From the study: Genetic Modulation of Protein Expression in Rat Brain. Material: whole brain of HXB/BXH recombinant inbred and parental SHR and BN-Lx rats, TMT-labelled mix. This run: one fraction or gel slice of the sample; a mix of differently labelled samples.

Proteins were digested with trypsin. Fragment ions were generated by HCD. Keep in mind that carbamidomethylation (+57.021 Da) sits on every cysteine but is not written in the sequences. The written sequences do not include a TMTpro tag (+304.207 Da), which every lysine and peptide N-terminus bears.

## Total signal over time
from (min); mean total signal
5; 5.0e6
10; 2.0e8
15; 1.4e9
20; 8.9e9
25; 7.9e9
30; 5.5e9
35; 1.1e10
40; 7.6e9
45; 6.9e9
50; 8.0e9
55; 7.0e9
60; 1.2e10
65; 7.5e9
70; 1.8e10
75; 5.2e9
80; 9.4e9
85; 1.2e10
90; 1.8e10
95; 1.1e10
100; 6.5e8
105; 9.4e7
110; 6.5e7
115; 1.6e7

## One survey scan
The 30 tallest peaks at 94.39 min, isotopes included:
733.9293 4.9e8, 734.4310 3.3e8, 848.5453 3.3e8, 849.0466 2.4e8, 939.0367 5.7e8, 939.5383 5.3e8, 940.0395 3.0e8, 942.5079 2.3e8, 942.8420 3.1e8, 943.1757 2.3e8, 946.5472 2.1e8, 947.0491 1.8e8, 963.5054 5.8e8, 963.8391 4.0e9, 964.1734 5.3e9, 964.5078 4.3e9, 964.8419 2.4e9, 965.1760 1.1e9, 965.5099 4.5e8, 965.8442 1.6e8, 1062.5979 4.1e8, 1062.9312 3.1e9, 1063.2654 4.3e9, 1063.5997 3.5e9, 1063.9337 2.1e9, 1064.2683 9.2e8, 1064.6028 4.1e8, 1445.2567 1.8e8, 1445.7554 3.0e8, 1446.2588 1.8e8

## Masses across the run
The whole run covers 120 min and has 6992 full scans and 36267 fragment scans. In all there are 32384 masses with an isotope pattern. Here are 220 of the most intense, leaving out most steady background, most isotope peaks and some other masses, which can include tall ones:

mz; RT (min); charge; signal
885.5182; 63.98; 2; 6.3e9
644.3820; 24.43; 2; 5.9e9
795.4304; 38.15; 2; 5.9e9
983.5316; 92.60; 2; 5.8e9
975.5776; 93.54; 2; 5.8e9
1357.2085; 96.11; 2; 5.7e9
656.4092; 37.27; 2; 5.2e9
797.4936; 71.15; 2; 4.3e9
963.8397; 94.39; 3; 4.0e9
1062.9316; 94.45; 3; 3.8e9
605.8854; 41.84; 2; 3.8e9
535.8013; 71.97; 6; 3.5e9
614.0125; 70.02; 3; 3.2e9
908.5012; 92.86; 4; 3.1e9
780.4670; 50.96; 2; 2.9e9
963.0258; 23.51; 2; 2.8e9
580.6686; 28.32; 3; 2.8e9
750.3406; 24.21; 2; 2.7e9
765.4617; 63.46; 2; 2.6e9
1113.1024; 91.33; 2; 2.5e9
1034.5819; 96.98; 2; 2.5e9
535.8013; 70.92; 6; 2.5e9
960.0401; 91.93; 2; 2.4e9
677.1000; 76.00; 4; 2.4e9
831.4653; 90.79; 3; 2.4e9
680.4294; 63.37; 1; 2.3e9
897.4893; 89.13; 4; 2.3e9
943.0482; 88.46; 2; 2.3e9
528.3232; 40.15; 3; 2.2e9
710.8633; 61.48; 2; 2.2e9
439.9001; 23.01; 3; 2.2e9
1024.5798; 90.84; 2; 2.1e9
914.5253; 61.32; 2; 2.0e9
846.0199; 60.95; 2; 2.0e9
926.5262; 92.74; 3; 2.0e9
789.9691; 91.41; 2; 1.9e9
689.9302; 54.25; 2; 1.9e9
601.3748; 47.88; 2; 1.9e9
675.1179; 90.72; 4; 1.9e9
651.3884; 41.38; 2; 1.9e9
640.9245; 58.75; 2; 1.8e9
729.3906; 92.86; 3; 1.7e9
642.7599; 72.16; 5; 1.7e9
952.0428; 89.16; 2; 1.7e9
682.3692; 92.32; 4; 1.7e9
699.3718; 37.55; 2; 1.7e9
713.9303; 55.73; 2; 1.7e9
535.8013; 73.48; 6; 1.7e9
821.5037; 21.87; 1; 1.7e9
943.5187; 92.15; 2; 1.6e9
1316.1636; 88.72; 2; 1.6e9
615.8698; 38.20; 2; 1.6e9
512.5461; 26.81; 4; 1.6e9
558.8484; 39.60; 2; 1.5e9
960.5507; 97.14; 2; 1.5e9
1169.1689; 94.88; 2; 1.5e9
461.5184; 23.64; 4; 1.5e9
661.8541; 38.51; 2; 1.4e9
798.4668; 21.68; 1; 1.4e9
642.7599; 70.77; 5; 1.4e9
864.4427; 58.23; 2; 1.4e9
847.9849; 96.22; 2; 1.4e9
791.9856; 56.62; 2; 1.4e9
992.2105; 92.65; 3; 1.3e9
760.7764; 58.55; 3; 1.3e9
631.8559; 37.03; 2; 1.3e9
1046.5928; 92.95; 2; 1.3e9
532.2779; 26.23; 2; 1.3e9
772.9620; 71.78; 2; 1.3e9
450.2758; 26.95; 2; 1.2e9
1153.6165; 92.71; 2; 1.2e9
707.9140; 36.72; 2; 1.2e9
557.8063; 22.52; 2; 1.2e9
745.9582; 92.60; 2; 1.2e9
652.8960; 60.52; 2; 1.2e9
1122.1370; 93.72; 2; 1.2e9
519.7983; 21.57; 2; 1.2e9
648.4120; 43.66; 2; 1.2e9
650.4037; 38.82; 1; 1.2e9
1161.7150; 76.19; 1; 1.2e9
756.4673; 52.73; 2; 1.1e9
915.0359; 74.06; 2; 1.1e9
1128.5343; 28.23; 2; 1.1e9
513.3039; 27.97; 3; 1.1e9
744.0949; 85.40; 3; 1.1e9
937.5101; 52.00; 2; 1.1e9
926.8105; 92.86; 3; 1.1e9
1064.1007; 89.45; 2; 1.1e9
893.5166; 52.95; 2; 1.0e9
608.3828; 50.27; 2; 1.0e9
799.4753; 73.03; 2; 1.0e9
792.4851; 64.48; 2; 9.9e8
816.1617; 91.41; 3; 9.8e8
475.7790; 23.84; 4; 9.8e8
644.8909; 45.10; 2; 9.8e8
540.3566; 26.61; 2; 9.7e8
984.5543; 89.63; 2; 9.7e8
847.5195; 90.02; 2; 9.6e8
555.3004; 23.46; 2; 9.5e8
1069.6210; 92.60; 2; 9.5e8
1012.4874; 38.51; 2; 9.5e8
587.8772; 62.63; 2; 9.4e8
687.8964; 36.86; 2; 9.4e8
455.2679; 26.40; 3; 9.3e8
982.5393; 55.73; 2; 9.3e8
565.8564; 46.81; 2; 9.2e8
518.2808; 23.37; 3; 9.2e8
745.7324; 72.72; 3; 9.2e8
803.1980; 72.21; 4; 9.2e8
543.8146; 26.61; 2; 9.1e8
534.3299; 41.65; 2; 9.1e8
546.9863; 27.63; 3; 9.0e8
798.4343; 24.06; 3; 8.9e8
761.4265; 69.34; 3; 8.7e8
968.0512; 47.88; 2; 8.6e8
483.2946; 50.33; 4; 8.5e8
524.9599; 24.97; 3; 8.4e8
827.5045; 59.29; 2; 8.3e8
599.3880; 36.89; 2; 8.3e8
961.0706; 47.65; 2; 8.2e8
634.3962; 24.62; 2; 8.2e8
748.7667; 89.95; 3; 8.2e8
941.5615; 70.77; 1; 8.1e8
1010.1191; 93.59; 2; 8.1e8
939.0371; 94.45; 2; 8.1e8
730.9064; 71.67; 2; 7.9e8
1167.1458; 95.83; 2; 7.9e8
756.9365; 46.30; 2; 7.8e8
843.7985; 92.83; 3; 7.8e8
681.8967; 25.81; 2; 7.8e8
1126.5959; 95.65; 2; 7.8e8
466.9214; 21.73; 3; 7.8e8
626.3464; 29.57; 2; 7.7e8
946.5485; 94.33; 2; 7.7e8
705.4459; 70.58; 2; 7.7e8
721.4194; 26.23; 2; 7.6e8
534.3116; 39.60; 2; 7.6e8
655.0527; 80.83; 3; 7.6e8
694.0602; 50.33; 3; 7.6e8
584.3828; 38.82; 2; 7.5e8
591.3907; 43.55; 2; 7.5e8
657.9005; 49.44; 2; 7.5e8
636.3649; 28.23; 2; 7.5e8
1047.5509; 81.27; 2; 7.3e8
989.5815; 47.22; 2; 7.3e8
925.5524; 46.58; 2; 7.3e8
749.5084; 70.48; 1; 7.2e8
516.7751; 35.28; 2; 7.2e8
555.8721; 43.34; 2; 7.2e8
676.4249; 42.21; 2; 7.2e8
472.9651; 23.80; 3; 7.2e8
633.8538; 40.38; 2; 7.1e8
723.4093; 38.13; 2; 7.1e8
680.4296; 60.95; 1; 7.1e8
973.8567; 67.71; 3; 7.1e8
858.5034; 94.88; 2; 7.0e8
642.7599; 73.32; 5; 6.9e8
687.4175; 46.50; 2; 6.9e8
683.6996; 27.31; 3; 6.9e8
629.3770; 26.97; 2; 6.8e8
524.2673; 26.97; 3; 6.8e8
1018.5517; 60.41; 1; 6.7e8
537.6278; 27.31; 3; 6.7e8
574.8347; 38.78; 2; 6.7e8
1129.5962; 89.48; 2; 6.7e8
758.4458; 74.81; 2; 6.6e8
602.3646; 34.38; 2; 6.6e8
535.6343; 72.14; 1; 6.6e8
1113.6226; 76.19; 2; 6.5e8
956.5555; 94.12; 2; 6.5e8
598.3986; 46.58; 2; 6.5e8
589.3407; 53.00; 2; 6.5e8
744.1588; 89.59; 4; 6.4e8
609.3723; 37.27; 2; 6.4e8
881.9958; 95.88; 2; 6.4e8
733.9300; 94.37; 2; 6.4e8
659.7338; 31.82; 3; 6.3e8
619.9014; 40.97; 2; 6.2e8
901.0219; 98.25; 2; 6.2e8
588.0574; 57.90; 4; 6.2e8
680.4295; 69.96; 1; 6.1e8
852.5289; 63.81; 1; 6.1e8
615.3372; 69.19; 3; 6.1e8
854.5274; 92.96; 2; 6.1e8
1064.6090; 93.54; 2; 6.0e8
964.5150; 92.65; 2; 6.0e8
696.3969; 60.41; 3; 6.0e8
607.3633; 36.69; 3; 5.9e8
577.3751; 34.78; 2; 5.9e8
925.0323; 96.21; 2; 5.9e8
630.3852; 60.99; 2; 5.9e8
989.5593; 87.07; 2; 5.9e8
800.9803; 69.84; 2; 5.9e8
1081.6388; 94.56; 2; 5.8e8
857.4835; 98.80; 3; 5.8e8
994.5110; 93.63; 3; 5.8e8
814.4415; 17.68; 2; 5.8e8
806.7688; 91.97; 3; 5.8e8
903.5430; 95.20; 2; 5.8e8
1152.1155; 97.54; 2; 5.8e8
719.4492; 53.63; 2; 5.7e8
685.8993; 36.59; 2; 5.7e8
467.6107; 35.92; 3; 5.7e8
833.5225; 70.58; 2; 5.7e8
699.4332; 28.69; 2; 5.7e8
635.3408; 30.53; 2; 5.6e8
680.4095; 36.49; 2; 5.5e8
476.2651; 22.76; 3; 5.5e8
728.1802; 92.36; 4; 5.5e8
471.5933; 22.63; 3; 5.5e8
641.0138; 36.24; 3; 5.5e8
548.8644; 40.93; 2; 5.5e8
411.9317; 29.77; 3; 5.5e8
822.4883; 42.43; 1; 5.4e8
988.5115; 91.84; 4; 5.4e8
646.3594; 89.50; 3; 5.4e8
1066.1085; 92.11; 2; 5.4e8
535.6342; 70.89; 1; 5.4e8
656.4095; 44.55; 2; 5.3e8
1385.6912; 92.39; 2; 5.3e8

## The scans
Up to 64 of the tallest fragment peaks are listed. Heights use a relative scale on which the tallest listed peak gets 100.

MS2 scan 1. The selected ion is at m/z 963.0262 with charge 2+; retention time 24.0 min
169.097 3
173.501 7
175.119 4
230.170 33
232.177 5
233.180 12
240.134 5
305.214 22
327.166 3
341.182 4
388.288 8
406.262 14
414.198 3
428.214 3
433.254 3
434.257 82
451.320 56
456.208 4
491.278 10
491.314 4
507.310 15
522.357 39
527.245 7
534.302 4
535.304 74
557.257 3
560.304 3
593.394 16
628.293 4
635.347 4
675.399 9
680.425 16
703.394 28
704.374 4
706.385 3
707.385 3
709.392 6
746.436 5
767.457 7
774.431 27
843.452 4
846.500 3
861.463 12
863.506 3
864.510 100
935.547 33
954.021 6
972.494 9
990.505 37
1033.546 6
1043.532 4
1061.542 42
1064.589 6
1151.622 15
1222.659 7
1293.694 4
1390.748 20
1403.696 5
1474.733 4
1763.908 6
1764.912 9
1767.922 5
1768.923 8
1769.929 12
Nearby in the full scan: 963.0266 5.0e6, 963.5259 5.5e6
What it could be:
* ETPAASEAPSSAAK, 99%
Protein: Brain acid soluble protein 1 (Basp1, Q05175)
Peak annotations: y1 at 451.320, y2 at 522.357, y3 at 593.394, y4 at 680.425, y5 at 767.457, y6 at 864.510, y7 at 935.547, y8 at 1064.589, y9 at 1151.622, y10 at 1222.659, y11 at 1293.694, y12 at 1390.748, b1 at 434.257, b2 at 535.304, b4 at 703.394, b5 at 774.431, b6 at 861.463, b7 at 990.505, b8 at 1061.542, b12 at 1403.696, b13 at 1474.733, y6-H2O at 846.500, b6-H2O at 843.452, b7-H2O at 972.494, b8-H2O at 1043.532, a1 at 406.262, a2 at 507.310, a4 at 675.399, a5 at 746.436, a8 at 1033.546, precursor-H2O 2+ at 954.021, internal PA at 169.097, internal PAA at 240.134, internal PAAS at 327.166, internal TPAA at 341.182, internal PSSAA at 414.198, internal PAASE at 456.208, internal PAASEA at 527.245, tag ion at 305.214

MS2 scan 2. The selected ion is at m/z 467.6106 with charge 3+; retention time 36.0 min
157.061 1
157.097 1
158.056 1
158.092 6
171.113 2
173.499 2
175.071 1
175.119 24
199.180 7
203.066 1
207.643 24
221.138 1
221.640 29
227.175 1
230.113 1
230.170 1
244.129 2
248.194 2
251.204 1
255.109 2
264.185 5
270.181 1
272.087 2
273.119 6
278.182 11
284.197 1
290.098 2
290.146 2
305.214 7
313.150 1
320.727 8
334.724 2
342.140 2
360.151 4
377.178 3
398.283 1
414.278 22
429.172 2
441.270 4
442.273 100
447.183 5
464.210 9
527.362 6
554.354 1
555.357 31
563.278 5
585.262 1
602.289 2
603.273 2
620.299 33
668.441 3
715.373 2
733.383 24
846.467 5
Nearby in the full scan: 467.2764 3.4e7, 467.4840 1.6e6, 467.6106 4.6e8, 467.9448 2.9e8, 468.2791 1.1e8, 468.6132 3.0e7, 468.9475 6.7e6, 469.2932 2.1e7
What it could be:
* HLIIGVSSDR, 99%
Protein: ATP synthase F(1) complex subunit gamma, mitochondrial (Atp5f1c, P35435)
Peak annotations: y1 at 175.119, y2 at 290.146, y3 at 377.178, y4 at 464.210, y5 at 563.278, y6 at 620.299, y7 at 733.383, y8 at 846.467, b1 at 442.273, b1 2+ at 221.640, b2 at 555.357, b2 2+ at 278.182, b3 at 668.441, b3 2+ at 334.724, y1-NH3 at 158.092, y2-NH3 at 273.119, y3-NH3 at 360.151, y4-NH3 at 447.183, y6-H2O at 602.289, y6-NH3 at 603.273, y7-H2O at 715.373, a1 at 414.278, a2 at 527.362, internal SS-H2O at 157.061, internal GV at 157.097, internal IG at 171.113, internal SS at 175.071, internal LI-CO at 199.180, internal SD at 203.066, internal LI at 227.175, internal GVS at 244.129, internal IGV at 270.181, internal SSD-H2O at 272.087, internal IIG at 284.197, internal SSD at 290.098, tag ion at 305.214

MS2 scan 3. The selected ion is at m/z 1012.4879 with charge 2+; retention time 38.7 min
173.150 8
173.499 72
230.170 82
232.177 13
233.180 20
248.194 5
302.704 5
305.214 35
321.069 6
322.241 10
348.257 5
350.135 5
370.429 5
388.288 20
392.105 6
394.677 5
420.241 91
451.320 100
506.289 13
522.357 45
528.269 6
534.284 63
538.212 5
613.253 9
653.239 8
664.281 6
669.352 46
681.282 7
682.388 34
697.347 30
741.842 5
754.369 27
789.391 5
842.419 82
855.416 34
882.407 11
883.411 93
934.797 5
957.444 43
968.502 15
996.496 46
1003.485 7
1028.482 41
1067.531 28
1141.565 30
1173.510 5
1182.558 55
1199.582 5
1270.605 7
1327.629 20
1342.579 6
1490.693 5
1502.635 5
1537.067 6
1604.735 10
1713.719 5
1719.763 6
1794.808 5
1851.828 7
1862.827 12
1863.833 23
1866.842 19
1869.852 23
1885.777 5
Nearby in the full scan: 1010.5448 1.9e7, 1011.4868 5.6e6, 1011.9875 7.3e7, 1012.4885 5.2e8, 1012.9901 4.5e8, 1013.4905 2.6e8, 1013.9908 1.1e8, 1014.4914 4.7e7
What it could be:
* DNYGELADCCAK, 99%
Protein: Albumin (Alb, P02770)
Peak annotations: y1 at 451.320, y2 at 522.357, y3 at 682.388, y4 at 842.419, y5 at 957.444, y6 at 1028.482, y7 at 1141.565, y8 at 1270.605, y9 at 1327.629, y10 at 1490.693, y11 at 1604.735, b1 at 420.241, b2 at 534.284, b3 at 697.347, b4 at 754.369, b5 at 883.411, b6 at 996.496, b7 at 1067.531, b8 at 1182.558, b9 at 1342.579, a2 at 506.289, a3 at 669.352, a5 at 855.416, a6 at 968.502, precursor-H2O 2+ at 1003.485, internal CC at 321.069, internal YGE at 350.135, internal CCA at 392.105, tag ion at 305.214

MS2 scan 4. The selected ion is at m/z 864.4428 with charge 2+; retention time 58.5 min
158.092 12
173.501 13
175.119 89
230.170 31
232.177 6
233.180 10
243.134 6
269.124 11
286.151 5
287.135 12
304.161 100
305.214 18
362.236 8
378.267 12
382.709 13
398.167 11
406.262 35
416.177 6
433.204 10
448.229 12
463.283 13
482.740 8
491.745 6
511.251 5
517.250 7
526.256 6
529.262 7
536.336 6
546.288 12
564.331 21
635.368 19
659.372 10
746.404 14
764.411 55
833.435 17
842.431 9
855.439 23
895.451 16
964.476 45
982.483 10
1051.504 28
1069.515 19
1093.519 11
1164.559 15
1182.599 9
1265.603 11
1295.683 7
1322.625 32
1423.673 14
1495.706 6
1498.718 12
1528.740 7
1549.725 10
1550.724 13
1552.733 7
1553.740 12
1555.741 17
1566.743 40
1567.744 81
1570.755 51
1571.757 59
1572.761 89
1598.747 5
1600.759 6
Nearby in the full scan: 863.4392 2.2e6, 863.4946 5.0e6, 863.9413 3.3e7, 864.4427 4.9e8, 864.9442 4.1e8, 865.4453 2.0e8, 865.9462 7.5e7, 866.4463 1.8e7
What it could be:
* TGTAEMSSILEER, 99%
Protein: ATP synthase F(1) complex subunit alpha, mitochondrial (Atp5f1a, P15999)
Peak annotations: y1 at 175.119, y2 at 304.161, y3 at 433.204, y4 at 546.288, y5 at 659.372, y6 at 746.404, y7 at 833.435, y8 at 964.476, y8 2+ at 482.740, y9 at 1093.519, y10 at 1164.559, y11 at 1265.603, y12 at 1322.625, b1 at 406.262, b2 at 463.283, b3 at 564.331, b4 at 635.368, b5 at 764.411, b6 at 895.451, b7 at 982.483, b8 at 1069.515, b9 at 1182.599, b10 at 1295.683, y1-NH3 at 158.092, y2-H2O at 286.151, y2-NH3 at 287.135, y3-NH3 at 416.177, y4-NH3 at 529.262, b8-H2O at 1051.504, a1 at 378.267, a3 at 536.336, precursor-H2O 2+ at 855.439, internal LE at 243.134, tag ion at 305.214

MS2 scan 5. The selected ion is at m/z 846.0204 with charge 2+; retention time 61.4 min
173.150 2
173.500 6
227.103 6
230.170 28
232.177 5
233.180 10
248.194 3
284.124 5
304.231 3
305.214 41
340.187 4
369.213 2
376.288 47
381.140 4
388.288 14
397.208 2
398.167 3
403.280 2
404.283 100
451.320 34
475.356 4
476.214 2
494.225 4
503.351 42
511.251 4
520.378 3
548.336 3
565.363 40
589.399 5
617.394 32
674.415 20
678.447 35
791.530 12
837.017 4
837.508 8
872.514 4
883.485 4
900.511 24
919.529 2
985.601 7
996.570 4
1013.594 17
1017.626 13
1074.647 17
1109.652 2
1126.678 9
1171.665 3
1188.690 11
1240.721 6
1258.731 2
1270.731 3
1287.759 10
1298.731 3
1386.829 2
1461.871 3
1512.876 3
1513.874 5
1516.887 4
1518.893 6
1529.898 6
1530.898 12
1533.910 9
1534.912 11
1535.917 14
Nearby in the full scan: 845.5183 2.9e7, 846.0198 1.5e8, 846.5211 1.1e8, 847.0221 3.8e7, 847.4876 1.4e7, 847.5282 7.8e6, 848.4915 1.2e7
What it could be:
* VVNGPEILNK, 99%
Protein: Vesicle-fusing ATPase (Nsf, Q9QUL6)
Peak annotations: y1 at 451.320, y2 at 565.363, y3 at 678.447, y4 at 791.530, y6 at 1017.626, y7 at 1074.647, y8 at 1188.690, y9 at 1287.759, b1 at 404.283, b2 at 503.351, b3 at 617.394, b4 at 674.415, b6 at 900.511, b7 at 1013.594, b8 at 1126.678, b9 at 1240.721, y2-NH3 at 548.336, y8-NH3 at 1171.665, y9-NH3 at 1270.731, b6-NH3 at 883.485, b7-NH3 at 996.570, b8-NH3 at 1109.652, a1 at 376.288, a2 at 475.356, a3 at 589.399, a6 at 872.514, a7 at 985.601, precursor-H2O 2+ at 837.017, precursor-NH3 2+ at 837.508, internal PE at 227.103, internal GPE at 284.124, internal PEI at 340.187, internal GPEI at 397.208, internal NGPE at 398.167, tag ion at 305.214

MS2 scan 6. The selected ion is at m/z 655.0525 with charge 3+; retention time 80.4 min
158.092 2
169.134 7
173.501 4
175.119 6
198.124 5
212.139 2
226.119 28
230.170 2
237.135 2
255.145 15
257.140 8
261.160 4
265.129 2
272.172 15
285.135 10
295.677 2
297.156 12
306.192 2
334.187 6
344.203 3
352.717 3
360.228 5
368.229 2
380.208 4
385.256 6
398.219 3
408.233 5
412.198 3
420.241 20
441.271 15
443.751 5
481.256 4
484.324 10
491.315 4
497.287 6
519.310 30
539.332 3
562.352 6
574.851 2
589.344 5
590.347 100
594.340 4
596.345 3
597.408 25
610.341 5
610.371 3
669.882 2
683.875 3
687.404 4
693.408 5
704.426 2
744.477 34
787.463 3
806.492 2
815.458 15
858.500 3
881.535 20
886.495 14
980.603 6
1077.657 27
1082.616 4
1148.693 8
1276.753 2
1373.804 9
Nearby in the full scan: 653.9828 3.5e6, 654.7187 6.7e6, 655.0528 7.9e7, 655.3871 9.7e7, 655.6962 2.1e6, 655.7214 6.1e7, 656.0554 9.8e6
What it could be:
* DVAPQAPVHFLVIPR, 99%
Protein: Histidine triad nucleotide binding protein 2 (Hint2, D4AB01)
Peak annotations: y1 at 175.119, y2 at 272.172, y3 at 385.256, y4 at 484.324, y5 at 597.408, y6 at 744.477, y7 at 881.535, y7 2+ at 441.271, y8 at 980.603, y9 at 1077.657, y9 2+ at 539.332, y10 at 1148.693, y10 2+ at 574.851, y11 at 1276.753, y12 at 1373.804, b1 at 420.241, b2 at 519.310, b3 at 590.347, b4 at 687.404, b5 at 815.458, b6 at 886.495, b8 at 1082.616, b9 2+ at 610.341, b10 2+ at 683.875, y1-NH3 at 158.092, y2-NH3 at 255.145, y3-NH3 at 368.229, a2 at 491.315, a3 at 562.352, a5 at 787.463, a6 at 858.500, internal PQ-CO at 198.124, internal PQ at 226.119, internal VH at 237.135, internal HF-CO at 257.140, internal FL at 261.160, internal HF at 285.135, internal APQ at 297.156, internal PVH at 334.187, internal FLV at 360.228, internal HFL at 398.219, internal PVHF at 481.256, internal VHFL at 497.287, internal PVHFL at 594.340, internal PVHFLV at 693.408

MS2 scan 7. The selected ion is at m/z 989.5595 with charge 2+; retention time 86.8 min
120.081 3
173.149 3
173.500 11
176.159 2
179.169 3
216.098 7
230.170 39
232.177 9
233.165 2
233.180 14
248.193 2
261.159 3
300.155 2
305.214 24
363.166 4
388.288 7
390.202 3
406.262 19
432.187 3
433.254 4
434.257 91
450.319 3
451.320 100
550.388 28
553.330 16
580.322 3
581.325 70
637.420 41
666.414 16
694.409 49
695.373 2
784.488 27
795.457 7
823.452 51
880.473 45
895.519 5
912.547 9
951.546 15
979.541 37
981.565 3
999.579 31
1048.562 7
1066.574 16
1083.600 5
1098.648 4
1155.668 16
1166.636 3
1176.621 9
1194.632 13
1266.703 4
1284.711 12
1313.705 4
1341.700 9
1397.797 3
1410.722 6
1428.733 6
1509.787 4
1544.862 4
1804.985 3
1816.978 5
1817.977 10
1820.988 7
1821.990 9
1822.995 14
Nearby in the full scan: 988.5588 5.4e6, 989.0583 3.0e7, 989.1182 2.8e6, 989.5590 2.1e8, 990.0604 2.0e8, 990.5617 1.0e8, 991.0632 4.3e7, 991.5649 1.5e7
What it could be:
* EFIEGVSQFSVK, 99%
Protein: Calcineurin subunit B type 1 (Ppp3r1, P63100)
Peak annotations: y1 at 451.320, y2 at 550.388, y3 at 637.420, y4 at 784.488, y5 at 912.547, y6 at 999.579, y7 at 1098.648, y8 at 1155.668, y9 at 1284.711, y10 at 1397.797, y11 at 1544.862, b1 at 434.257, b2 at 581.325, b3 at 694.409, b4 at 823.452, b5 at 880.473, b6 at 979.541, b7 at 1066.574, b8 at 1194.632, b9 at 1341.700, b10 at 1428.733, y5-NH3 at 895.519, y6-H2O at 981.565, y9-H2O at 1266.703, b7-H2O at 1048.562, b8-H2O at 1176.621, b10-H2O at 1410.722, b11-H2O at 1509.787, a1 at 406.262, a2 at 553.330, a3 at 666.414, a4 at 795.457, a6 at 951.546, a8 at 1166.636, a9 at 1313.705, internal SQ at 216.098, internal FI-CO at 233.165, internal FI at 261.159, internal IEG at 300.155, internal SQF at 363.166, internal FIE at 390.202, immonium F at 120.081, tag ion at 305.214

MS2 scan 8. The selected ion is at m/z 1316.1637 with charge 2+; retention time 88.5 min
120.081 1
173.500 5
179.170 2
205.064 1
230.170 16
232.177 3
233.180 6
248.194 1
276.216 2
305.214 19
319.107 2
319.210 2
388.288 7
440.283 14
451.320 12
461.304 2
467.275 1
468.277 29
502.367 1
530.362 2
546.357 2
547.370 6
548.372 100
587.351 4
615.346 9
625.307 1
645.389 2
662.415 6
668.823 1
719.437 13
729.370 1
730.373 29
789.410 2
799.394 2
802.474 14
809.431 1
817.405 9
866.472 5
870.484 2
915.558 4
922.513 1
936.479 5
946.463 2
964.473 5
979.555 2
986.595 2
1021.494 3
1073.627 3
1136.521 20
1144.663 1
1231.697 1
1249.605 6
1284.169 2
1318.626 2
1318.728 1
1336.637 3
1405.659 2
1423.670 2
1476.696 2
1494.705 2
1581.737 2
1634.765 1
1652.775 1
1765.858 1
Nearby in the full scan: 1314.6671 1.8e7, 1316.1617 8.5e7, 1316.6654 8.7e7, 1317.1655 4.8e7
What it could be:
* YFDSFGDLSSASAIM[Oxidation]GNPK, 99%
Protein: Hemoglobin subunit beta-1 (Hbb, P02091) (or a close relative)
Peak annotations: y1 at 451.320, y2 at 548.372, y3 at 662.415, y4 at 719.437, y5 at 866.472, y6 at 979.555, b1 at 468.277, b2 at 615.346, b3 at 730.373, b4 at 817.405, b5 at 964.473, b6 at 1021.494, b7 at 1136.521, b8 at 1249.605, b9 at 1336.637, b10 at 1423.670, b11 at 1494.705, b12 at 1581.737, b13 at 1652.775, b14 at 1765.858, y2-H2O at 530.362, y3-NH3 at 645.389, y5-CH4SO at 802.474, y6-CH4SO at 915.558, y7-CH4SO at 986.595, y8-CH4SO at 1073.627, y9-CH4SO at 1144.663, y10-CH4SO at 1231.697, y11-CH4SO at 1318.728, b4-H2O at 799.394, b5-H2O at 946.463, b9-H2O at 1318.626, b10-H2O at 1405.659, b11-H2O at 1476.696, b13-H2O at 1634.765, a1 at 440.283, a2 at 587.351, a4 at 789.410, a5 at 936.479, precursor-CH4SO 2+ at 1284.169, internal M[Oxidation]G at 205.064, internal M[Oxidation]GN at 319.107, immonium F at 120.081, tag ion at 305.214

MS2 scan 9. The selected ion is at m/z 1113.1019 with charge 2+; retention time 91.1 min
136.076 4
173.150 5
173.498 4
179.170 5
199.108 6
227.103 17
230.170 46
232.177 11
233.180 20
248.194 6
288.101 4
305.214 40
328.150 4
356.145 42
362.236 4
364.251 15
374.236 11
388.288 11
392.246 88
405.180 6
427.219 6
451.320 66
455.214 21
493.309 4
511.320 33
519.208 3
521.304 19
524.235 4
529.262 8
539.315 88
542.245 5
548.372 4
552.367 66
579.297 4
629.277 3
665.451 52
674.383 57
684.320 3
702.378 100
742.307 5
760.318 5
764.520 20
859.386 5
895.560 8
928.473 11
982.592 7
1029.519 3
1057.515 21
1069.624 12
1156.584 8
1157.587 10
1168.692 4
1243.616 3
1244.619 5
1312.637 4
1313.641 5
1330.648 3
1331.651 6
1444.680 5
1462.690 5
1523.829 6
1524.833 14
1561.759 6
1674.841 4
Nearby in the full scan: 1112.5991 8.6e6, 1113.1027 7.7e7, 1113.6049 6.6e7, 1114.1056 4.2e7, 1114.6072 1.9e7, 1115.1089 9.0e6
What it could be:
* SFYPEEVSSMVLTK, 99%
Protein: Heat shock cognate 71 kDa protein (Hspa8, P63018)
Peak annotations: y1 at 451.320, y2 at 552.367, y3 at 665.451, y4 at 764.520, y5 at 895.560, y6 at 982.592, y7 at 1069.624, y8 at 1168.692, y11 at 1523.829, b1 at 392.246, b2 at 539.315, b3 at 702.378, b5 at 928.473, b6 at 1057.515, b7 at 1156.584, b8 at 1243.616, b9 at 1330.648, b2-H2O at 521.304, b9-H2O at 1312.637, a1 at 364.251, a2 at 511.320, a3 at 674.383, a6 at 1029.519, internal PE-CO at 199.108, internal PE at 227.103, internal PEE at 356.145, internal VSSM at 405.180, internal PEEV at 455.214, internal YPEE at 519.208, internal PEEVS at 542.245, internal PEEVSS at 629.277, immonium Y at 136.076, tag ion at 305.214, b7 isotope at 1157.587, b8 isotope at 1244.619, b9-H2O isotope at 1313.641

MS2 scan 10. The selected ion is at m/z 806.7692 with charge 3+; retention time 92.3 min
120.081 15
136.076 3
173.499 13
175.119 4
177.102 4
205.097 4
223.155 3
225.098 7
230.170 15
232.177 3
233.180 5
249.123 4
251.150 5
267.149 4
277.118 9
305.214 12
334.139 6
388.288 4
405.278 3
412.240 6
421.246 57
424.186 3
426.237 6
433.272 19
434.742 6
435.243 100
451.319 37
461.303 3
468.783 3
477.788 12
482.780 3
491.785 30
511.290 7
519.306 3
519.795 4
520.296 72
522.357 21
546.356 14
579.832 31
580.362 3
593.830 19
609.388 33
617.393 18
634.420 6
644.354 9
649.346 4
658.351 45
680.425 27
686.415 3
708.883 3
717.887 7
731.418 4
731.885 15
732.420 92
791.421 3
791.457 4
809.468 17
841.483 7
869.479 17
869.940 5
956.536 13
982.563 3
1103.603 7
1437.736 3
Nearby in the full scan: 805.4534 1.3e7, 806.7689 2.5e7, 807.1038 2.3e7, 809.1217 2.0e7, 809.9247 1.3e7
What it could be:
* QLADHLGFEFFEASAK, 99%
Protein: Ras-related protein Rab-3A (Rab3a, P63012)
Peak annotations: y1 at 451.319, y2 at 522.357, y3 at 609.388, y4 at 680.425, y5 at 809.468, y6 at 956.536, y7 at 1103.603, b1 at 433.272, b2 at 546.356, b3 at 617.393, b4 at 732.420, b5 at 869.479, b5 2+ at 435.243, b6 at 982.563, b6 2+ at 491.785, b7 2+ at 520.296, b8 2+ at 593.830, b9 2+ at 658.351, b10 2+ at 731.885, b12 2+ at 869.940, y5-H2O at 791.457, b5-H2O 2+ at 426.237, b6-H2O 2+ at 482.780, b7-H2O 2+ at 511.290, b9-H2O 2+ at 649.346, a1 at 405.278, a5 at 841.483, internal GF-CO at 177.102, internal GF at 205.097, internal HL-CO at 223.155, internal FE-CO at 249.123, internal HL at 251.150, internal FE at 277.118, internal GFE at 334.139, internal FEF at 424.186, immonium F at 120.081, tag ion at 305.214

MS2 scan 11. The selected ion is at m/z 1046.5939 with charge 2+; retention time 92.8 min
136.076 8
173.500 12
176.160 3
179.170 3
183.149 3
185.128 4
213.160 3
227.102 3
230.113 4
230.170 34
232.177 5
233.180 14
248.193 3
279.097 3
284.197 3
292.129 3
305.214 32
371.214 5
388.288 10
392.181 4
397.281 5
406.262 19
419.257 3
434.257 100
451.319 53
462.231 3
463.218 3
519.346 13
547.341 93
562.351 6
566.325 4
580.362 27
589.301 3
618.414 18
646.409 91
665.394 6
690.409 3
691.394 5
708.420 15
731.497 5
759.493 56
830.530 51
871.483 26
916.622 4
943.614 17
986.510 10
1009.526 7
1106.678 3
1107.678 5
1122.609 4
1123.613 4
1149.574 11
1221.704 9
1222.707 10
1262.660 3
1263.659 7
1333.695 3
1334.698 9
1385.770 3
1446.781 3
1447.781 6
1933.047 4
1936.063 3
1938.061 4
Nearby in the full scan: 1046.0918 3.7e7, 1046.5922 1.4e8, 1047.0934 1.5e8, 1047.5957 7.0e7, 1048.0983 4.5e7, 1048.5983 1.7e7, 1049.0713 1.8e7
What it could be:
* ELVLALYDYQEK, 99%
Protein: Spectrin alpha chain, non-erythrocytic 1 (Sptan1, P16086)
Peak annotations: y1 at 451.319, y2 at 580.362, y3 at 708.420, y4 at 871.483, y5 at 986.510, y6 at 1149.574, y7 at 1262.660, y8 at 1333.695, y9 at 1446.781, b1 at 434.257, b2 at 547.341, b3 at 646.409, b4 at 759.493, b5 at 830.530, b6 at 943.614, b7 at 1106.678, b8 at 1221.704, y2-H2O at 562.351, y3-H2O at 690.409, y3-NH3 at 691.394, a1 at 406.262, a2 at 519.346, a3 at 618.414, a4 at 731.497, internal LA at 185.128, internal LV at 213.160, internal YD at 279.097, internal VLA at 284.197, internal YQ at 292.129, internal LYD at 392.181, internal LVLA at 397.281, internal ALYD at 463.218, immonium Y at 136.076, tag ion at 305.214, b8 isotope at 1222.707

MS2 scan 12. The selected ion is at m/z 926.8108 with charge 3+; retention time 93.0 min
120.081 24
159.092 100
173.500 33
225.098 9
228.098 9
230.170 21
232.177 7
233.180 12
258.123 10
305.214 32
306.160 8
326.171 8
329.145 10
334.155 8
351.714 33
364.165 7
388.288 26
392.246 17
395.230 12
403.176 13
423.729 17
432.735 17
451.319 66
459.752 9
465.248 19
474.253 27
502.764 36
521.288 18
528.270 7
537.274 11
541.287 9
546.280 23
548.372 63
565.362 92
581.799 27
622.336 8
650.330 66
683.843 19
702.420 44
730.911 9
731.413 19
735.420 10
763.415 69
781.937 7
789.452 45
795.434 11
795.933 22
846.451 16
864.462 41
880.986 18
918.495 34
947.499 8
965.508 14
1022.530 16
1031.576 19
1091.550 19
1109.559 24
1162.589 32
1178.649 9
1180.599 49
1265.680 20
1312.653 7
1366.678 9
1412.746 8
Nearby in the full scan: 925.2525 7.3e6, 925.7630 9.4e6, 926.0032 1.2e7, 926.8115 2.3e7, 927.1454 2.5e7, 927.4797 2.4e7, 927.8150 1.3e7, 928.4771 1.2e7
What it could be:
* SEEITTGSAWFSFLESHNK, 99%
Protein: Astrocytic phosphoprotein PEA-15 (Pea15, Q5U318)
Peak annotations: y1 at 451.319, y2 at 565.362, y3 at 702.420, y3 2+ at 351.714, y4 at 789.452, y4 2+ at 395.230, y5 at 918.495, y5 2+ at 459.752, y6 at 1031.576, y7 at 1178.649, y8 at 1265.680, y9 at 1412.746, b1 at 392.246, b2 at 521.288, b3 at 650.330, b4 at 763.415, b5 at 864.462, b6 at 965.508, b7 at 1022.530, b8 at 1109.559, b9 at 1180.599, b10 at 1366.678, b5-H2O at 846.451, b6-H2O at 947.499, b8-H2O at 1091.550, b9-H2O at 1162.589, a3 at 622.336, a4 at 735.420, internal SH at 225.098, internal AW at 258.123, internal WF-CO at 306.160, internal WF at 334.155, immonium F at 120.081, immonium W at 159.092, tag ion at 305.214

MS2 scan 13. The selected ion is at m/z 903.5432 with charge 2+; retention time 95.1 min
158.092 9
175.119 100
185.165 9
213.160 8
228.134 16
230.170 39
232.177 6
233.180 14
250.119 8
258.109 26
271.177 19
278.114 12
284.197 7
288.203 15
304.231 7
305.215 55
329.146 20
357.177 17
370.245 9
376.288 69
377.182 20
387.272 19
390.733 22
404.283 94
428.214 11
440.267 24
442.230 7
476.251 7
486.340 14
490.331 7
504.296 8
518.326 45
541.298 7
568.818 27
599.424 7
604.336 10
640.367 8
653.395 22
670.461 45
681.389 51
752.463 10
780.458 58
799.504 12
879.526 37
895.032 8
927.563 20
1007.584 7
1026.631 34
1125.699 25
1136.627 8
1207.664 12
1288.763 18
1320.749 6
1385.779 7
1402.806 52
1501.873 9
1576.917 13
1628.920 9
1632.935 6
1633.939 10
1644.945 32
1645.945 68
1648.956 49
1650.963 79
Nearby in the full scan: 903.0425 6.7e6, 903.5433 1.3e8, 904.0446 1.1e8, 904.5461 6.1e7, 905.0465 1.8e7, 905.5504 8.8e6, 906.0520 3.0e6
What it could be:
* VNYVVQEAIVVIR, 99%
Protein: AP-2 complex subunit beta (Ap2b1, P62944)
Peak annotations: y1 at 175.119, y2 at 288.203, y3 at 387.272, y4 at 486.340, y5 at 599.424, y6 at 670.461, y7 at 799.504, y8 at 927.563, y9 at 1026.631, y10 at 1125.699, y11 at 1288.763, y12 at 1402.806, b1 at 404.283, b2 at 518.326, b3 at 681.389, b4 at 780.458, b5 at 879.526, b6 at 1007.584, b7 at 1136.627, b8 at 1207.664, b9 at 1320.749, y1-NH3 at 158.092, y2-NH3 at 271.177, y3-NH3 at 370.245, y12-NH3 at 1385.779, b11-NH3 at 1501.873, a1 at 376.288, a2 at 490.331, a3 at 653.395, a4 at 752.463, precursor-NH3 2+ at 895.032, internal IV-CO at 185.165, internal IV at 213.160, internal VQ at 228.134, internal NY-CO at 250.119, internal QE at 258.109, internal NY at 278.114, internal AIV at 284.197, internal QEA at 329.146, internal VQE at 357.177, internal NYV at 377.182, internal VQEA at 428.214, internal QEAI at 442.230, internal NYVV at 476.251, tag ion at 305.215

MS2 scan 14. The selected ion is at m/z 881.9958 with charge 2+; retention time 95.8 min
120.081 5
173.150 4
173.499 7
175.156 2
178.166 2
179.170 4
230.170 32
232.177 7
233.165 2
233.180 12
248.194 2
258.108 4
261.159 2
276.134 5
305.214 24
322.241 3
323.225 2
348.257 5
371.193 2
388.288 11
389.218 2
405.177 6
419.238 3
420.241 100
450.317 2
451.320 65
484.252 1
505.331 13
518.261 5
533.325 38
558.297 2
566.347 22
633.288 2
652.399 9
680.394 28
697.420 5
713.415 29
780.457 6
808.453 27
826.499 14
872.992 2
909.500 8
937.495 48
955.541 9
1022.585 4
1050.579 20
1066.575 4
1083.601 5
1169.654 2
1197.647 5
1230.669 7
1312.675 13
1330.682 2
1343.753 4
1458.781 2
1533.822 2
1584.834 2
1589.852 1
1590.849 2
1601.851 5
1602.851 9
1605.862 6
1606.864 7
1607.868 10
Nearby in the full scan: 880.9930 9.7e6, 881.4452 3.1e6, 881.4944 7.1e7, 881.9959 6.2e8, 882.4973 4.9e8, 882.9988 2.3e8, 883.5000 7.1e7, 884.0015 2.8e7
What it could be:
* DIFQEIFDK, 99%
Protein: Isocitrate dehydrogenase [NADP], mitochondrial (Idh2, P56574)
Peak annotations: y1 at 451.320, y2 at 566.347, y3 at 713.415, y4 at 826.499, y5 at 955.541, y6 at 1083.601, y7 at 1230.669, y8 at 1343.753, b1 at 420.241, b2 at 533.325, b3 at 680.394, b4 at 808.453, b5 at 937.495, b6 at 1050.579, b7 at 1197.647, b8 at 1312.675, y6-NH3 at 1066.575, a2 at 505.331, a3 at 652.399, a4 at 780.457, a5 at 909.500, a6 at 1022.585, a7 at 1169.654, precursor-H2O 2+ at 872.992, internal IF-CO at 233.165, internal QE at 258.108, internal IF at 261.159, internal FQ at 276.134, internal QEI at 371.193, internal IFQ at 389.218, internal FQE at 405.177, internal IFQE at 518.261, immonium F at 120.081, tag ion at 305.214

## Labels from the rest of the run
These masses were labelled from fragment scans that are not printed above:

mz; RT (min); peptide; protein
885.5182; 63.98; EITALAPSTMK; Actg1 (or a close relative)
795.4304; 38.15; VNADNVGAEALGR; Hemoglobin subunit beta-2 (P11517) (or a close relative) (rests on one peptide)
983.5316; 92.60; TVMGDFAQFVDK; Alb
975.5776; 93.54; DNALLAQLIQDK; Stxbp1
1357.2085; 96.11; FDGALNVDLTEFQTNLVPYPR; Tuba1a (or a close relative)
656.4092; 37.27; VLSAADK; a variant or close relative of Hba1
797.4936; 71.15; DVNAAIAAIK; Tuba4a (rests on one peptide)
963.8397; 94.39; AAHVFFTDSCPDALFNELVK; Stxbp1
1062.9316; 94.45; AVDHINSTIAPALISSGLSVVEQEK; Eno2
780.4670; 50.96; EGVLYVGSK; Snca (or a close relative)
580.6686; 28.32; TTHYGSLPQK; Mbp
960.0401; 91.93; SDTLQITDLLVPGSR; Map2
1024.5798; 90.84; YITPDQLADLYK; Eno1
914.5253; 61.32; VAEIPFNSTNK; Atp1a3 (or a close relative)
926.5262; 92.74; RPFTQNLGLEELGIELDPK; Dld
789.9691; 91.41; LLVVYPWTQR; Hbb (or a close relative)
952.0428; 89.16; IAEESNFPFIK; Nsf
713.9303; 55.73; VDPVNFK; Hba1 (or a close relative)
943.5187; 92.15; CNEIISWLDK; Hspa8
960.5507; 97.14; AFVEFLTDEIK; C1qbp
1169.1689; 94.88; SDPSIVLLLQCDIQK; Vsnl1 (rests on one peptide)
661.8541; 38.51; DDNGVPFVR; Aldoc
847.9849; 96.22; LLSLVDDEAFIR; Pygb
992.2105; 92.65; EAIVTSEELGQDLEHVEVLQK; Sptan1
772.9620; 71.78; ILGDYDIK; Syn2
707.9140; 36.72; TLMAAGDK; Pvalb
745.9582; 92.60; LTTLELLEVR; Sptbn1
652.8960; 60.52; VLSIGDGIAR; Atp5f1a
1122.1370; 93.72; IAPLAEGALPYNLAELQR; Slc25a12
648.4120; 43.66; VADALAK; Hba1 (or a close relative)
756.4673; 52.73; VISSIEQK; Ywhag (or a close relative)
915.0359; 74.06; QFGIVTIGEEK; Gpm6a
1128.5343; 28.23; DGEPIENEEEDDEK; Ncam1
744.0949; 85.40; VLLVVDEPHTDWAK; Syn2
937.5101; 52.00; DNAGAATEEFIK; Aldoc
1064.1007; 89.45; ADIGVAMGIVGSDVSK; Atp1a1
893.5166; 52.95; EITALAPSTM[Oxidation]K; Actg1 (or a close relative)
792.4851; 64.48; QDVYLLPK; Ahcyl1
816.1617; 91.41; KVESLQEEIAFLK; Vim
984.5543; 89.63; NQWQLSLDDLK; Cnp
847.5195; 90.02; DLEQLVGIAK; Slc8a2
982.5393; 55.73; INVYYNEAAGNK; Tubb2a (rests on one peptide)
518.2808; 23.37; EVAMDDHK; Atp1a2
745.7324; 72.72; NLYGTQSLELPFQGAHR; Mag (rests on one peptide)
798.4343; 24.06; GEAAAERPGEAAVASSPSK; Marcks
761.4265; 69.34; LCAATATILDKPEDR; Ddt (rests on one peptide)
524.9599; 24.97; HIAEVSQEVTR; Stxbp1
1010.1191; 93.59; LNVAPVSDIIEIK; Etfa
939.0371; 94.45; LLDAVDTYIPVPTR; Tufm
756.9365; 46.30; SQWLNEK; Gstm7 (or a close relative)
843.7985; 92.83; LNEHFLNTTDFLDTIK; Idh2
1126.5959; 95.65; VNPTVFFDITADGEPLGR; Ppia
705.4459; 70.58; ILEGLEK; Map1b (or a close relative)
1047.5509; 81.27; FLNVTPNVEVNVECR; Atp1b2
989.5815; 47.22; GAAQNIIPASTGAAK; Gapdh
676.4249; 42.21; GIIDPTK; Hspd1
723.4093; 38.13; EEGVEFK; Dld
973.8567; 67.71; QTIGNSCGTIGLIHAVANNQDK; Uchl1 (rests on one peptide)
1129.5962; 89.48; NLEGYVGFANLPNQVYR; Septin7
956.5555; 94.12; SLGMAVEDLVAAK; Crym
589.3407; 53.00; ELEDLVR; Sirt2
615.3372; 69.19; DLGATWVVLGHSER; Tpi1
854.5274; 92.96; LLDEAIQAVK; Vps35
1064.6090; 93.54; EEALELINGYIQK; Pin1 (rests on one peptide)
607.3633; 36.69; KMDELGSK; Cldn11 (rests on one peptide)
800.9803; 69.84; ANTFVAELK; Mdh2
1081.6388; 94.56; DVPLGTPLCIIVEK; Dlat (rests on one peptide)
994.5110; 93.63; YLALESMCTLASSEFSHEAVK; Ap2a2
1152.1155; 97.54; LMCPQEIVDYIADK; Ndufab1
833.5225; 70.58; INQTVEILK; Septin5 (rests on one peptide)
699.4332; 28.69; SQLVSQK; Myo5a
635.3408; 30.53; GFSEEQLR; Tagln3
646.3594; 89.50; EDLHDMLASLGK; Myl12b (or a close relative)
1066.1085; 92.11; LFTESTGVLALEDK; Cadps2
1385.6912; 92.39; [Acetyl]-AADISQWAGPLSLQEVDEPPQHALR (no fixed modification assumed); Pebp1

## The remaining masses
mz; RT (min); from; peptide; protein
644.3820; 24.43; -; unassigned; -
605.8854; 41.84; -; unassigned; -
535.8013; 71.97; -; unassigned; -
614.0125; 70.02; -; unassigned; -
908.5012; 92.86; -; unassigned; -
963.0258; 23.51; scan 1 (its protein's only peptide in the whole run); ETPAASEAPSSAAK; Basp1 (rests on one peptide)
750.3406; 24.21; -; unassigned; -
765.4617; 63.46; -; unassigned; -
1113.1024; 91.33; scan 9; SFYPEEVSSMVLTK; Hspa8
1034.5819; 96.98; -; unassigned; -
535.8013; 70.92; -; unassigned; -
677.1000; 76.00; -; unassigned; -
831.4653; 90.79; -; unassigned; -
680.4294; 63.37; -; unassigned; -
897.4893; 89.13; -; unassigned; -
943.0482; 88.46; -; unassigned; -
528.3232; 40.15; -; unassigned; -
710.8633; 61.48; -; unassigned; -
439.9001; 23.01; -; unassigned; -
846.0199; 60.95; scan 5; VVNGPEILNK; Nsf
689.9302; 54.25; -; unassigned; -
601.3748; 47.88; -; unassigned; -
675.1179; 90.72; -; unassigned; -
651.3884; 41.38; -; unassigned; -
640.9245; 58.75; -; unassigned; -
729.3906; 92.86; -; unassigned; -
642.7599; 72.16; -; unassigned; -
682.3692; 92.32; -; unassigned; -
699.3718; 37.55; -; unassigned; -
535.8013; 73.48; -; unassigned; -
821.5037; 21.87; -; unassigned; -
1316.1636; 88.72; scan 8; YFDSFGDLSSASAIM[Oxidation]GNPK; Hbb (or a close relative)
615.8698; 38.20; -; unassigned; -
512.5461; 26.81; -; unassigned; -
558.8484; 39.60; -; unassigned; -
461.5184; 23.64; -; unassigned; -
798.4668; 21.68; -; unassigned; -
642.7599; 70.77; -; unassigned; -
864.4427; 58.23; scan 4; TGTAEMSSILEER; Atp5f1a
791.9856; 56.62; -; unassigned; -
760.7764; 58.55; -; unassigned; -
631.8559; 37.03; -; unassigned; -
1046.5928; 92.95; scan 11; ELVLALYDYQEK; Sptan1
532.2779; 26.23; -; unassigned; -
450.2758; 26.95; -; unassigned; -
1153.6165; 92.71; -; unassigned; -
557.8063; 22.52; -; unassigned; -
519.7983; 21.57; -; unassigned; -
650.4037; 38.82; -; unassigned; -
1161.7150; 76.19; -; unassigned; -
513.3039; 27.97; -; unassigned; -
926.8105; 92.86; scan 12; SEEITTGSAWFSFLESHNK; Pea15
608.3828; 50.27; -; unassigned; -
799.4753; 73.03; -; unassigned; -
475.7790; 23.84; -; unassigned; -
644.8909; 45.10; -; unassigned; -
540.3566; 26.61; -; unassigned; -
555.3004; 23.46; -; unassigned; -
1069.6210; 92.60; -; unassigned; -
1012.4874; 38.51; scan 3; DNYGELADCCAK; Alb
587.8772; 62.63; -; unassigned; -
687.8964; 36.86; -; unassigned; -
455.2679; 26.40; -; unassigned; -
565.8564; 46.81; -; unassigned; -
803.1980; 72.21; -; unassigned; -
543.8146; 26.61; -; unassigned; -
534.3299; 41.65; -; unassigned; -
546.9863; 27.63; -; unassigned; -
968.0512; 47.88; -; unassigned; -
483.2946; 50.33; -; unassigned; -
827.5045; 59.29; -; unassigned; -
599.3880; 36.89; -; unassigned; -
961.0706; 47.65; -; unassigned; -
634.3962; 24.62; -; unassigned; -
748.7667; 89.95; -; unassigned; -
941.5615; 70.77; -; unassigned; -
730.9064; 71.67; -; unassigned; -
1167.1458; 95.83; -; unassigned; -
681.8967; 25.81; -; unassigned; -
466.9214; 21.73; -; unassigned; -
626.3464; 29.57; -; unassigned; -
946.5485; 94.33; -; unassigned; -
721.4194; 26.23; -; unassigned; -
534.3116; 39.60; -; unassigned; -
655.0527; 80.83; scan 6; DVAPQAPVHFLVIPR; Hint2
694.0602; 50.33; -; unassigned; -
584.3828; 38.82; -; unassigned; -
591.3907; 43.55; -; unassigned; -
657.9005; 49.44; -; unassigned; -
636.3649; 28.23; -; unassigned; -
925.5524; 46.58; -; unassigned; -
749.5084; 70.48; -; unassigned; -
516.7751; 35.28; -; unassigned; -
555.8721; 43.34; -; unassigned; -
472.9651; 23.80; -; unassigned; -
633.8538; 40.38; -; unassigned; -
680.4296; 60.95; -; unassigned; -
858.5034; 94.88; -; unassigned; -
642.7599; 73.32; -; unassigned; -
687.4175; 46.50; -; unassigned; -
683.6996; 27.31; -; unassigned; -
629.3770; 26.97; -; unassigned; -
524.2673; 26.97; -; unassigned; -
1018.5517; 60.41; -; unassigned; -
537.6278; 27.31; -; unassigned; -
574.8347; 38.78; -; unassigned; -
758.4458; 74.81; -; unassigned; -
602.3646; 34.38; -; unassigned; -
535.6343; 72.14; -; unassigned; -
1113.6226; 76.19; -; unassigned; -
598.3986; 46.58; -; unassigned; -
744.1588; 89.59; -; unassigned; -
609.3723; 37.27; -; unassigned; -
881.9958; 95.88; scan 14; DIFQEIFDK; Idh2
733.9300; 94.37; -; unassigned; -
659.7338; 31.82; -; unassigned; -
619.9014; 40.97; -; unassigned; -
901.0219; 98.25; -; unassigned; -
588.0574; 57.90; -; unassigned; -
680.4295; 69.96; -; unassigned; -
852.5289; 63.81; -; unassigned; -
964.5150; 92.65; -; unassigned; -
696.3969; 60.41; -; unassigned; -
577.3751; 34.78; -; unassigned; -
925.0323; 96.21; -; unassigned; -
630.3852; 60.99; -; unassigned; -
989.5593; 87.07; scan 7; EFIEGVSQFSVK; Ppp3r1
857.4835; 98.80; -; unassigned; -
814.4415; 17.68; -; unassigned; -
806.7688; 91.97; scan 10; QLADHLGFEFFEASAK; Rab3a
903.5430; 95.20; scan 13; VNYVVQEAIVVIR; Ap2b1
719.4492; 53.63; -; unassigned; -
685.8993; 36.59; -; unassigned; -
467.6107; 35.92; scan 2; HLIIGVSSDR; Atp5f1c
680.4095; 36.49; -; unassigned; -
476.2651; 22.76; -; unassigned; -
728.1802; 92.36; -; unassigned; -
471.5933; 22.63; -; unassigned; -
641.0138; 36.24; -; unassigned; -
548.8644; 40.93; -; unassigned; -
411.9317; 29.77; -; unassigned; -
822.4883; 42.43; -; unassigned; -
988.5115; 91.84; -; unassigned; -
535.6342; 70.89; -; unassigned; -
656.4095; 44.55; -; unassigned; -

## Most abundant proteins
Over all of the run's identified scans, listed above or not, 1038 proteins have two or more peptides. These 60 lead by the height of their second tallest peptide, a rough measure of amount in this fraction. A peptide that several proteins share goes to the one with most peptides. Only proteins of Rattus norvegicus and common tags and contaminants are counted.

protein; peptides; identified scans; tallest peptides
Syntaxin-binding protein 1 (Stxbp1, P61765); 9; 36; 5.8e9 4.0e9 8.4e8
Tubulin alpha-1A chain (Tuba1a, P68370) (or a close relative); 8; 99; 5.7e9 3.5e9 1.2e9
Actin, cytoplasmic 2 (Actg1, P63259) (or a close relative); 9; 156; 6.3e9 3.2e9 4.2e8
Myelin basic protein (Mbp, P02688); 5; 44; 4.5e9 2.8e9 5.1e6
Heat shock cognate 71 kDa protein (Hspa8, P63018); 11; 63; 3.2e9 2.5e9 1.6e9
Vesicle-fusing ATPase (Nsf, Q9QUL6); 9; 26; 2.0e9 1.7e9 3.0e8
Hemoglobin subunit alpha-1/2 (Hba1, P01946); 6; 26; 5.2e9 1.7e9 1.2e9
Hemoglobin subunit beta-1 (Hbb, P02091); 7; 29; 1.9e9 1.6e9 1.5e8
Spectrin alpha chain, non-erythrocytic 1 (Sptan1, P16086); 19; 50; 1.3e9 1.3e9 3.1e8
Alpha-synuclein (Snca, P37377); 4; 47; 2.9e9 1.2e9 5.1e8
ATP synthase F(1) complex subunit alpha, mitochondrial (Atp5f1a, P15999); 6; 40; 1.4e9 1.2e9 1.7e8
Synapsin-2 (Syn2, Q63537); 4; 26; 1.3e9 1.1e9 1.1e8
Fructose-bisphosphate aldolase C (Aldoc, P09117); 4; 22; 1.4e9 1.1e9 1.3e8
Albumin (Alb, P02770); 14; 57; 5.8e9 9.5e8 4.3e8
Dihydropyrimidinase-related protein 2 (Dpysl2, P47942); 8; 61; 1.0e9 7.4e8 3.7e8
Glycogen phosphorylase, brain form (Pygb, P53534); 9; 21; 1.4e9 7.3e8 3.0e8
Dihydrolipoyl dehydrogenase, mitochondrial (Dld, Q6P6R2); 4; 11; 2.0e9 7.1e8 2.4e7
ATP synthase F(1) complex catalytic subunit beta, mitochondrial (Atp5f1b, P10719); 9; 34; 5.7e9 6.6e8 3.4e8
Isocitrate dehydrogenase [NADP], mitochondrial (Idh2, P56574); 3; 5; 7.8e8 6.4e8 0
Malate dehydrogenase, mitochondrial (Mdh2, P04636); 7; 23; 6.9e8 5.9e8 2.4e8
14-3-3 protein epsilon (Ywhae, P62260); 6; 60; 5.1e8 4.8e8 9.4e7
Clathrin heavy chain 1 (Cltc, P11442); 13; 36; 7.7e8 4.6e8 2.9e8
Glutathione S-transferase Mu 7 (Gstm7, P08009); 3; 7; 7.8e8 4.6e8 7.3e7
Neurofilament light polypeptide (Nefl, P19527); 12; 34; 4.9e8 4.2e8 2.1e8
Alpha-enolase (Eno1, P04764); 6; 32; 2.1e9 3.9e8 2.3e8
Sodium/potassium-transporting ATPase subunit alpha-3 (Atp1a3, P06687); 12; 65; 2.0e9 3.8e8 2.7e8
Electron transfer flavoprotein subunit alpha, mitochondrial (Etfa, P13803); 3; 8; 8.1e8 3.6e8 3.4e6
Microtubule-associated protein 1B (Map1b, P15205); 15; 40; 7.7e8 3.5e8 2.4e8
Stress-70 protein, mitochondrial (Hspa9, P48721); 8; 16; 4.3e8 3.5e8 3.2e8
Electrogenic aspartate/glutamate antiporter SLC25A12, mitochondrial (Slc25a12, F1LX07); 4; 15; 1.2e9 3.2e8 1.3e8
Elongation factor Tu, mitochondrial (Tufm, P85834); 4; 11; 8.1e8 3.1e8 1.3e8
Calcineurin subunit B type 1 (Ppp3r1, P63100); 3; 9; 5.9e8 3.1e8 1.7e8
Microtubule-associated protein 2 (Map2, P15146); 16; 36; 2.4e9 3.0e8 2.8e8
Dynamin-1 (Dnm1, P21575); 9; 23; 4.2e8 3.0e8 8.8e7
Isocitrate dehydrogenase [NAD] subunit alpha, mitochondrial (Idh3a, Q99NA5); 3; 9; 3.5e8 3.0e8 2.4e8
Tropomyosin alpha-1 chain (Tpm1, P04692); 6; 14; 4.2e8 2.9e8 7.5e7
S-adenosylhomocysteine hydrolase-like protein 1 (Ahcyl1, B5DFN2); 5; 28; 9.9e8 2.6e8 2.1e8
Complexin-1 (Cplx1, P63041); 2; 10; 3.9e8 2.6e8
Unconventional myosin-Va (Myo5a, Q9QYF3); 7; 13; 5.7e8 2.5e8 1.1e8
Pyruvate kinase PKM (Pkm, P11980); 6; 19; 5.0e8 2.4e8 1.8e8
Nucleoside diphosphate kinase A (Nme1, Q05982); 2; 17; 3.4e8 2.4e8
Elongation factor 2 (Eef2, P05197); 9; 25; 2.4e8 2.3e8 2.1e8
Calmodulin-1 (Calm1, P0DP29); 5; 13; 4.1e8 2.3e8 1.5e7
Cullin-associated NEDD8-dissociated protein 1 (Cand1, P97536); 4; 12; 3.4e8 2.3e8 8.2e7
Oxidation resistance protein 1 (Oxr1, A0A0G2K7Y2); 5; 10; 2.6e8 2.3e8 3.4e7
V-type proton ATPase subunit C 1 (Atp6v1c1, Q5FVI6); 3; 10; 4.6e8 2.3e8 5.3e7
Carbonic anhydrase-related protein (Ca8, Q5PPN4); 2; 3; 2.9e8 2.3e8
Tubulin beta-4B chain (Tubb4b, Q6P9T8); 9; 44; 2.3e8 2.2e8 1.2e8
NADH-ubiquinone oxidoreductase 75 kDa subunit, mitochondrial (Ndufs1, Q66HF1); 5; 15; 4.1e8 2.1e8 1.7e8
Neurofilament heavy chain (Nefh, F1LRZ7); 3; 9; 2.8e8 2.1e8 2.7e7
Spectrin beta chain (Sptbn1, A6JQC5); 20; 56; 1.2e9 2.0e8 1.4e8
60 kDa heat shock protein, mitochondrial (Hspd1, P63039); 7; 31; 7.2e8 2.0e8 1.8e8
Aspartate aminotransferase, cytoplasmic (Got1, P13221); 9; 19; 2.3e8 2.0e8 1.1e8
Sodium/potassium-transporting ATPase subunit alpha-1 (Atp1a1, P06685); 4; 18; 1.1e9 2.0e8 5.7e7
ADP-ribosylation factor 5 (Arf5, P84083); 2; 17; 1.2e9 2.0e8
Dihydropteridine reductase (Qdpr, P11348); 3; 15; 2.7e8 2.0e8 5.2e7
14-3-3 protein zeta/delta (Ywhaz, P63102); 3; 14; 2.7e8 1.9e8 6.9e7
Neuronal cell adhesion molecule (Nrcam, P97686); 6; 10; 1.8e8 1.8e8 5.2e7
Fam49b protein (Cyrib, B2GUZ9); 3; 8; 4.1e8 1.8e8 4.0e7
Transgelin-3 (Tagln3, P37805); 2; 8; 5.6e8 1.8e8